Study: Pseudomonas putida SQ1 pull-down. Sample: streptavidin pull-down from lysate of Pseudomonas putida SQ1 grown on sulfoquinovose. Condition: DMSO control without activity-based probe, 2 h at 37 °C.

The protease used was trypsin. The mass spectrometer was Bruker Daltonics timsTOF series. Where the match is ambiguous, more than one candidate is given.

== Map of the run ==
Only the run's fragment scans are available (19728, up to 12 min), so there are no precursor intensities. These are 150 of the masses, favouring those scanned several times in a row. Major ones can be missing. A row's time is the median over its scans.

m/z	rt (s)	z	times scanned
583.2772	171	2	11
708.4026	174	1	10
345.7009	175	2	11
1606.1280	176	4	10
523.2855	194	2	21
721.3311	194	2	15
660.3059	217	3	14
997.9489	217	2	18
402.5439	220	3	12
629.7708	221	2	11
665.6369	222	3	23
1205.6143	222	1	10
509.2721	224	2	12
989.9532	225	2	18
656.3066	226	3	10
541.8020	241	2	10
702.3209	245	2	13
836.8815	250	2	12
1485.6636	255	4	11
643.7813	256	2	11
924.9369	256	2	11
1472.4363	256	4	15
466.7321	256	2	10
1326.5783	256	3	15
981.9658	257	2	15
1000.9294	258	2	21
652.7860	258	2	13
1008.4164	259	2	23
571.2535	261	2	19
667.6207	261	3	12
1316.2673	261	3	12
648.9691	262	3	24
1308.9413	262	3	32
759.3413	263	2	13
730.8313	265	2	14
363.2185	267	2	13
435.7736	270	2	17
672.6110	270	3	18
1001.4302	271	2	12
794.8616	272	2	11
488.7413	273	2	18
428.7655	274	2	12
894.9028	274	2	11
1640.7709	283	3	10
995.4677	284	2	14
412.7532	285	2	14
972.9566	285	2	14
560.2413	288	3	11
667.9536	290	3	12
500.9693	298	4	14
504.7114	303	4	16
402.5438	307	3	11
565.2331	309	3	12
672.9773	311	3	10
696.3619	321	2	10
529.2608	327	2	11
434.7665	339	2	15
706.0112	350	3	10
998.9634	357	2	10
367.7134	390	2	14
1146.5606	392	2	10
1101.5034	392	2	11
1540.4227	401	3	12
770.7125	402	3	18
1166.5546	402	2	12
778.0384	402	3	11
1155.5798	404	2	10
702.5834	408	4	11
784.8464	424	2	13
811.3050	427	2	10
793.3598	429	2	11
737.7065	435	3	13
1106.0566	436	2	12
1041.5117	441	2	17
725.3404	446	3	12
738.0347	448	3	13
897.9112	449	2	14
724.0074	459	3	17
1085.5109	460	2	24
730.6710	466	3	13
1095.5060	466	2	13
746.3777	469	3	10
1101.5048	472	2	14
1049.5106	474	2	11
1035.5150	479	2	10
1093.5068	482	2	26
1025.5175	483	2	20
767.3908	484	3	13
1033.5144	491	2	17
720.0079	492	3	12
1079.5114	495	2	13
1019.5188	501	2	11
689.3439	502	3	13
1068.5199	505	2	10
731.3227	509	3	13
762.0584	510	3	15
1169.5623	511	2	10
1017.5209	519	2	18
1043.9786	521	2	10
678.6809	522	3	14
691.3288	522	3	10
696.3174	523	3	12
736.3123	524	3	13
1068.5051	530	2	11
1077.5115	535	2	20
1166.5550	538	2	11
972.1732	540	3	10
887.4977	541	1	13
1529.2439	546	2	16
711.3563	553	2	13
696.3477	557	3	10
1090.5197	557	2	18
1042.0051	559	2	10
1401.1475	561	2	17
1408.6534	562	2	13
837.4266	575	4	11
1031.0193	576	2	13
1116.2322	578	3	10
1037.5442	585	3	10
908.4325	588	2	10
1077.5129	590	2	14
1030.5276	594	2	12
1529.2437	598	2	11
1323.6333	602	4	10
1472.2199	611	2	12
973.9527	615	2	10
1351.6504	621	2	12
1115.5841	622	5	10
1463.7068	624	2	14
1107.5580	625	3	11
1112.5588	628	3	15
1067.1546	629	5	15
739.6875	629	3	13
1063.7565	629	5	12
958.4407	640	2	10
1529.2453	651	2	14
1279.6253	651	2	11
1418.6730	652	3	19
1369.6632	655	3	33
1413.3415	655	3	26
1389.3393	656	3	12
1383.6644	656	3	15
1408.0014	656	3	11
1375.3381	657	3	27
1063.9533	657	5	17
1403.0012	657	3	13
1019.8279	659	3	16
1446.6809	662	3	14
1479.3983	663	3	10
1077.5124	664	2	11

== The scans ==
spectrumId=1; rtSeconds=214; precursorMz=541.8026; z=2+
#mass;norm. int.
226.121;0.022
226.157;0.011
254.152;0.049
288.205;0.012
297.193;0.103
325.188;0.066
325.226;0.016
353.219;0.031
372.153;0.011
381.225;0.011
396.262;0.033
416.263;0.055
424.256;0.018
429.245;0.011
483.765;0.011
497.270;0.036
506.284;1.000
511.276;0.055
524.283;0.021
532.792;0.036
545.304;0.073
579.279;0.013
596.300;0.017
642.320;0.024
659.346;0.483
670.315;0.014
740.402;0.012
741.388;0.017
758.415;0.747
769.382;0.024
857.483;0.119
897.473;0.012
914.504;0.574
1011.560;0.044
ID: APGVVNEQLR (prob. 99%)
Protein: Oxaloacetate decarboxylase subunit alpha (cfiA, A0A379KF64)
What each peak is: 288.21 (y(2)); 416.26 (y(3)); 545.30 (y(4)); 659.35 (y(5)); 758.42 (y(6)); 857.48 (y(7)); 429.25 (y(7)++); 914.50 (y(8)); 1011.56 (y(9)); 506.28 (y(9)++); 226.12 (b(3)); 325.19 (b(4)); 424.26 (b(5)); 642.32 (y(5)-NH3); 740.40 (y(6)-H2O); 741.39 (y(6)-NH3); 897.47 (y(8)-NH3); 497.27 (y(9)-H2O++); 297.19 (a(4)); 396.26 (a(5)); 532.79 (precursor-H2O++); 254.15 (internal PGV); 353.22 (internal PGVV); 372.15 (internal NEQ)

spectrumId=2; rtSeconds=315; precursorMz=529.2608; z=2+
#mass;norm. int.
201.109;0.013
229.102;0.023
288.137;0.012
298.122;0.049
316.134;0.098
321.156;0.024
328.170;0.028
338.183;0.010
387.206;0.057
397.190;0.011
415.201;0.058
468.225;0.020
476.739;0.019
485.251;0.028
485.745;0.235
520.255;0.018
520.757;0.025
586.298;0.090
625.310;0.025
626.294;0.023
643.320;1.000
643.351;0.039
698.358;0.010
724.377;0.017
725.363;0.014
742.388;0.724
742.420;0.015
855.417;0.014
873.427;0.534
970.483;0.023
ID: SPMVGTFYR (prob. 99%)
Protein: Biotin carboxyl carrier protein of acetyl-CoA carboxylase (B8W72_06200, A0A1Y3LEW6)
What each peak is: 338.18 (y(2)); 485.25 (y(3)); 586.30 (y(4)); 643.32 (y(5)); 742.39 (y(6)); 873.43 (y(7)); 970.48 (y(8)); 485.75 (y(8)++); 316.13 (b(3)); 415.20 (b(4)); 321.16 (y(2)-NH3); 468.23 (y(3)-NH3); 625.31 (y(5)-H2O); 626.29 (y(5)-NH3); 724.38 (y(6)-H2O); 725.36 (y(6)-NH3); 855.42 (y(7)-H2O); 476.74 (y(8)-H2O++); 298.12 (b(3)-H2O); 397.19 (b(4)-H2O); 288.14 (a(3)); 387.21 (a(4)); 520.26 (precursor-H2O++); 229.10 (internal PM); 328.17 (internal PMV)

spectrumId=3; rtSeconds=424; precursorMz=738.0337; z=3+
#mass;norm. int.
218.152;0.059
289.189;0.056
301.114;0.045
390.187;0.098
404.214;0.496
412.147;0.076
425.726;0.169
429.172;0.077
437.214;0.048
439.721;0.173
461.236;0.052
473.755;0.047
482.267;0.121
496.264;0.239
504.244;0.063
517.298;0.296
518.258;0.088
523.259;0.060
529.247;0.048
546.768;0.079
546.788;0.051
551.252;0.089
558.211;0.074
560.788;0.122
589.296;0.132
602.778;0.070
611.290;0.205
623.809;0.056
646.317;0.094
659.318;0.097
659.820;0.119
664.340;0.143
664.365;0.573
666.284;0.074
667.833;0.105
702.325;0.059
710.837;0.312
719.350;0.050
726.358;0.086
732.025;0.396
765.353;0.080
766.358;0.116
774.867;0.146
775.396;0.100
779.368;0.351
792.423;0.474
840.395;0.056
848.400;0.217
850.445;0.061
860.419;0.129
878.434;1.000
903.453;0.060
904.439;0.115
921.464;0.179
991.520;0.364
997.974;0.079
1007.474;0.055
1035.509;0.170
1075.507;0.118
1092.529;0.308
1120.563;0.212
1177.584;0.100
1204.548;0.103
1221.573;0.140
ID: LGEHNIDVLEGNEQFIN(deam)AAK (prob. 98%)
Protein: Trypsin (P00761, Sus scrofa), a common contaminant
What each peak is: 218.15 (y(2)); 289.19 (y(3)); 404.21 (y(4)); 517.30 (y(5)); 664.37 (y(6)); 792.42 (y(7)); 921.46 (y(8)); 461.24 (y(8)++); 1035.51 (y(9)); 518.26 (y(9)++); 1092.53 (y(10)); 546.77 (y(10)++); 1221.57 (y(11)); 611.29 (y(11)++); 667.83 (y(12)++); 437.21 (b(4)); 551.25 (b(5)); 664.34 (b(6)); 779.37 (b(7)); 390.19 (b(7)++); 878.43 (b(8)); 439.72 (b(8)++); 991.52 (b(9)); 496.26 (b(9)++); 1120.56 (b(10)); 560.79 (b(10)++); 1177.58 (b(11)); 589.30 (b(11)++); 646.32 (b(12)++); 710.84 (b(13)++); 774.87 (b(14)++); 848.40 (b(15)++); 997.97 (b(18)++); 775.40 (y(7)-NH3); 903.45 (y(8)-H2O); 904.44 (y(8)-NH3); 1075.51 (y(10)-NH3); 1204.55 (y(11)-NH3); 602.78 (y(11)-NH3++); 659.32 (y(12)-NH3++); 860.42 (b(8)-H2O); 702.33 (b(13)-NH3++); 766.36 (b(14)-NH3++); 523.26 (a(5)); 850.45 (a(8)); 732.03 (precursor-H2O+++); 301.11 (internal EGN); 429.17 (internal GNEQ); 504.24 (internal QFIN(deam)); 659.82 (y(12)-NH3++ 13C)

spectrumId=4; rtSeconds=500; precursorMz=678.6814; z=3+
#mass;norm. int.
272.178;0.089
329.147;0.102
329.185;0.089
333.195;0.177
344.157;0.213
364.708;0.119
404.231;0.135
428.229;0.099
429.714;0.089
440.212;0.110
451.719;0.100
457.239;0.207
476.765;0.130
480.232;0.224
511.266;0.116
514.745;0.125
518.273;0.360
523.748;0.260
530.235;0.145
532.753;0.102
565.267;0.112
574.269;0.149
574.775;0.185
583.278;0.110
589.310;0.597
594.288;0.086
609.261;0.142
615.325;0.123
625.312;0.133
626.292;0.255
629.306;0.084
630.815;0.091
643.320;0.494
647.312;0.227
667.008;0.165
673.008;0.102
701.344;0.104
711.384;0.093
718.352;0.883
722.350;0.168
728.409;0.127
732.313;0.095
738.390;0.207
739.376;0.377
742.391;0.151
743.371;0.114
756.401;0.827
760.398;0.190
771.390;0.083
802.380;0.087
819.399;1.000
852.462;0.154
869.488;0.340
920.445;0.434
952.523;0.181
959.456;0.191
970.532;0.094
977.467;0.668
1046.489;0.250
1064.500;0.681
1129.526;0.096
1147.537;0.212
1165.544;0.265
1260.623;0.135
ID: INTQWLLTSGTTEANAWK (prob. 99%)
Protein: Streptavidin (P22629, Streptomyces avidinii), a common contaminant
What each peak is: 333.20 (y(2)); 404.23 (y(3)); 518.27 (y(4)); 589.31 (y(5)); 718.35 (y(6)); 819.40 (y(7)); 920.45 (y(8)); 977.47 (y(9)); 1064.50 (y(10)); 532.75 (y(10)++); 1165.54 (y(11)); 583.28 (y(11)++); 329.19 (b(3)); 457.24 (b(4)); 643.32 (b(5)); 756.40 (b(6)); 869.49 (b(7)); 970.53 (b(8)); 802.38 (y(7)-NH3); 451.72 (y(8)-H2O++); 959.46 (y(9)-H2O); 480.23 (y(9)-H2O++); 1046.49 (y(10)-H2O); 523.75 (y(10)-H2O++); 1147.54 (y(11)-H2O); 574.27 (y(11)-H2O++); 1260.62 (y(12)-H2O); 630.82 (y(12)-H2O++); 440.21 (b(4)-NH3); 625.31 (b(5)-H2O); 626.29 (b(5)-NH3); 738.39 (b(6)-H2O); 739.38 (b(6)-NH3); 852.46 (b(7)-NH3); 952.52 (b(8)-H2O); 615.33 (a(5)); 728.41 (a(6)); 673.01 (precursor-NH3+++); 344.16 (internal NTQ); 428.23 (internal QWL); 530.24 (internal NTQW); 574.78 (y(11)-H2O++ 13C)

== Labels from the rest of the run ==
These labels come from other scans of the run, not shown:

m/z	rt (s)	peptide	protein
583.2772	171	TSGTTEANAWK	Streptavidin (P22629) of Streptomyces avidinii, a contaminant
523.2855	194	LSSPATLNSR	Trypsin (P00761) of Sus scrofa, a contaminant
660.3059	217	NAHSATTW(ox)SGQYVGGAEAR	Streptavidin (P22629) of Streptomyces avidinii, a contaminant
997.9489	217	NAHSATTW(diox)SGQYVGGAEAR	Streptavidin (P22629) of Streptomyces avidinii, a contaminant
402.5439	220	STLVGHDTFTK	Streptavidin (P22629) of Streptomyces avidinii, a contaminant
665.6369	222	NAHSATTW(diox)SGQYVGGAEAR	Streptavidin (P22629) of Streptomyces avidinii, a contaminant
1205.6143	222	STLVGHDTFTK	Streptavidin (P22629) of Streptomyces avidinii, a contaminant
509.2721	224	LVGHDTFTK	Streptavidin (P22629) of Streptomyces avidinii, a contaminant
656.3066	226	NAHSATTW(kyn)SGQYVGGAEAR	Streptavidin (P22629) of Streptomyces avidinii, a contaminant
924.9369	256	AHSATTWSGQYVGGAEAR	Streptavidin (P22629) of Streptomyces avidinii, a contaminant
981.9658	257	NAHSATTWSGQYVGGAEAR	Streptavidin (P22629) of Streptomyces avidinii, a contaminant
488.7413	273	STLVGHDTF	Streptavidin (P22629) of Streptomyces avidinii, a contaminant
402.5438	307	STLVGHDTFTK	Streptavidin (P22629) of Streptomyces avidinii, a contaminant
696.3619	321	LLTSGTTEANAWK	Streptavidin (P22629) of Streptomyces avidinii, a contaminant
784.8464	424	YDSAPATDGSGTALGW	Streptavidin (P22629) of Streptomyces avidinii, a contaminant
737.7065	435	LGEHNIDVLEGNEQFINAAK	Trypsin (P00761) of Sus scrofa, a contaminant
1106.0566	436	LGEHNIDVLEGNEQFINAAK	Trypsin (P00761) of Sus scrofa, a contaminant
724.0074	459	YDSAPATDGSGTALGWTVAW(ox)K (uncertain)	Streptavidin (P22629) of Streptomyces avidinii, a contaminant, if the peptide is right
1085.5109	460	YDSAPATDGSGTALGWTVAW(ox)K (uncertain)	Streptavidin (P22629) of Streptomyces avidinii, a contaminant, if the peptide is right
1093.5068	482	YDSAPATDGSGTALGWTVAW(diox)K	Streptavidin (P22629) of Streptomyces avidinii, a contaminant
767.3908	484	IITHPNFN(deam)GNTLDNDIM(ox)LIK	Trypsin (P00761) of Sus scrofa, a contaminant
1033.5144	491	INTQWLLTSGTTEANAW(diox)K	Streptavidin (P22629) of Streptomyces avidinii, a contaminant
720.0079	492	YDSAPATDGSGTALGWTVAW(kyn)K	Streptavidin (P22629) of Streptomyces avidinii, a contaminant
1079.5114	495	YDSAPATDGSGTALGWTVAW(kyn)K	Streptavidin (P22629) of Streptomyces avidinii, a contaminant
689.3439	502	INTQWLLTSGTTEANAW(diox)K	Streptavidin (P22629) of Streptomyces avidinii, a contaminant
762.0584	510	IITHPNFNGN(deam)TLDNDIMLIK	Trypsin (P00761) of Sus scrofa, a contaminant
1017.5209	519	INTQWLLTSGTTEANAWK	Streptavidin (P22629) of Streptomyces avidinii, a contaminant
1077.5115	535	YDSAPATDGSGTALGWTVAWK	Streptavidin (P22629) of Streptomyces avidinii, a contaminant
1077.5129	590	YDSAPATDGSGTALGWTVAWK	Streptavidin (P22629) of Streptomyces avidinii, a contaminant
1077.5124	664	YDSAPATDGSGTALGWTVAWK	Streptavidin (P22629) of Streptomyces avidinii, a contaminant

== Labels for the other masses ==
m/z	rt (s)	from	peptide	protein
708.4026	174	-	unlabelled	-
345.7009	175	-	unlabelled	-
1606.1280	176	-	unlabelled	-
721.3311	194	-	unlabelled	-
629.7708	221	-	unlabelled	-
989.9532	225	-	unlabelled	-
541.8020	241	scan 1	APGVVNEQLR	cfiA
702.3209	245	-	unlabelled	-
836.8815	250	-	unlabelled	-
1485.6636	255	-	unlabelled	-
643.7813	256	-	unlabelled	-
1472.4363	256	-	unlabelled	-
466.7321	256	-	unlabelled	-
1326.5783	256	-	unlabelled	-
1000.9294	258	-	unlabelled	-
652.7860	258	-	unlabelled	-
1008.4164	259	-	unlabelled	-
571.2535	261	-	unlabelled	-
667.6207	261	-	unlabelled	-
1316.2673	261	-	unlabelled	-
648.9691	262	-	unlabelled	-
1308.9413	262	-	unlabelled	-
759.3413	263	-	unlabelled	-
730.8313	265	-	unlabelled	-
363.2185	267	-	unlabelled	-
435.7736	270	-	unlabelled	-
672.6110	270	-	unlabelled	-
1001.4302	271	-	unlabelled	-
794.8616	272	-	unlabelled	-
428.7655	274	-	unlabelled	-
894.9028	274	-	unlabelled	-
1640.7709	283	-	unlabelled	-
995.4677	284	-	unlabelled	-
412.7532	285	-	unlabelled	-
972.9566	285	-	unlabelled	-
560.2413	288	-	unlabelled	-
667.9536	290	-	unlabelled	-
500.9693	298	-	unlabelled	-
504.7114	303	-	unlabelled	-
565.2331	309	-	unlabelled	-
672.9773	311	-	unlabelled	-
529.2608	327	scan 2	SPMVGTFYR	Biotin carboxyl carrier protein of acetyl-CoA carboxylase (A0A1Y3LEW6)
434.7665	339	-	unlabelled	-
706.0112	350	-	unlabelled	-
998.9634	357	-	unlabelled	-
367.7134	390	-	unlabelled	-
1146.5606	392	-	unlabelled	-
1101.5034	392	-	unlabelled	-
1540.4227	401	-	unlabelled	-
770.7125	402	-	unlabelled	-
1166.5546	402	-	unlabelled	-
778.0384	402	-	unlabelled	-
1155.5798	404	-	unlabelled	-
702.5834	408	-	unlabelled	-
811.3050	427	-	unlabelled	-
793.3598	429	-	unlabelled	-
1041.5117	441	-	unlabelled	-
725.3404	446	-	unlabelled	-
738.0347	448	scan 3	LGEHNIDVLEGNEQFIN(deam)AAK	Trypsin (P00761) of Sus scrofa, a contaminant
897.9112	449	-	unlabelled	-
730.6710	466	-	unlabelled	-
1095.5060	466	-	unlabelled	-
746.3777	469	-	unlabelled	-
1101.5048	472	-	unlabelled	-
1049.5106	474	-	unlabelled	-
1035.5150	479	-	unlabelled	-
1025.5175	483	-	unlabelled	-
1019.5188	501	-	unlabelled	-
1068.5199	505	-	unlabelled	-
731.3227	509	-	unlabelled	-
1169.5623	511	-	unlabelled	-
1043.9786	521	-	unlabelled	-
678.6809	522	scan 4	INTQWLLTSGTTEANAWK	Streptavidin (P22629) of Streptomyces avidinii, a contaminant
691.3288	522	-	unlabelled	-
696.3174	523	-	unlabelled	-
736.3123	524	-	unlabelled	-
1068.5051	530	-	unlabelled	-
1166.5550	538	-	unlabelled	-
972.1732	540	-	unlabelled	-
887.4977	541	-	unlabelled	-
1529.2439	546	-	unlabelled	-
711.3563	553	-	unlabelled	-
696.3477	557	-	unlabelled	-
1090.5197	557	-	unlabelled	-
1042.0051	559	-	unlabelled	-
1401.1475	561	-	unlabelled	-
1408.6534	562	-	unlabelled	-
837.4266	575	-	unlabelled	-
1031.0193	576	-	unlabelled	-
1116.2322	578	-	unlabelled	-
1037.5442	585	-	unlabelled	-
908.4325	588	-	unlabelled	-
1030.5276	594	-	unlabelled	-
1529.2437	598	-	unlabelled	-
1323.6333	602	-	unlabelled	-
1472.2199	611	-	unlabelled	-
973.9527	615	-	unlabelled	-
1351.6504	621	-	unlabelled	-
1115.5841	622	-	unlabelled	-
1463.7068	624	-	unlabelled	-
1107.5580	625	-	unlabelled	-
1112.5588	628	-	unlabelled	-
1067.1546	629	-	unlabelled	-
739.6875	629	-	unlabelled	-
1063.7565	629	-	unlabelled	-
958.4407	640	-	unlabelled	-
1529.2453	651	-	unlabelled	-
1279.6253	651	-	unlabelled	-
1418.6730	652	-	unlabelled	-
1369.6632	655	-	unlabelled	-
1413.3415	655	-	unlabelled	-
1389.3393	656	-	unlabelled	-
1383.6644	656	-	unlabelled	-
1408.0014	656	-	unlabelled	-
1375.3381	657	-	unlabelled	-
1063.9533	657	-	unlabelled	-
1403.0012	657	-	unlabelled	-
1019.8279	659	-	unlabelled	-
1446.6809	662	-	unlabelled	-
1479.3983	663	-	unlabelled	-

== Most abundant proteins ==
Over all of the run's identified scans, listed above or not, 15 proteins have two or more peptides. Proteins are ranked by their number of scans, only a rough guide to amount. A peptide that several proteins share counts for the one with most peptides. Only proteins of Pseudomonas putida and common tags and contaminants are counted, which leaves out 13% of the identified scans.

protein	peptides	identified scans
Streptavidin (P22629, Streptomyces avidinii), a common contaminant	67	821
Oxaloacetate decarboxylase subunit alpha (cfiA, A0A379KF64)	66	291
Trypsin (P00761, Sus scrofa), a common contaminant	25	148
Biotin carboxyl carrier protein of acetyl-CoA carboxylase (B8W72_06200, A0A1Y3LEW6)	17	84
Keratin, type II cytoskeletal 1 (KRT1, P04264, Homo sapiens), a common contaminant	19	49
Keratin, type II cytoskeletal 2 epidermal (KRT2, P35908, Homo sapiens), a common contaminant	30	48
Keratin, type I cytoskeletal 10 (KRT10, P13645, Homo sapiens), a common contaminant	18	38
Keratin, type I cytoskeletal 9 (KRT9, P35527, Homo sapiens), a common contaminant	16	29
Lysozyme C (LYZ, P00698, Gallus gallus), a common contaminant	4	7
Keratin, type I cytoskeletal 14 (KRT14, P02533, Homo sapiens), a common contaminant	4	5
Keratin, type II cytoskeletal 5 (KRT5, P13647, Homo sapiens), a common contaminant	4	4
Small ribosomal subunit protein uS17 (rpsQ, Q88QM6)	2	2
Large ribosomal subunit protein uL15 (rplO, Q88QL6)	2	2
Small ribosomal subunit protein uS10 (rpsJ, Q88QN6)	2	2
Cold-shock protein (HX798_28735, A0A7Y7ZG62)	2	2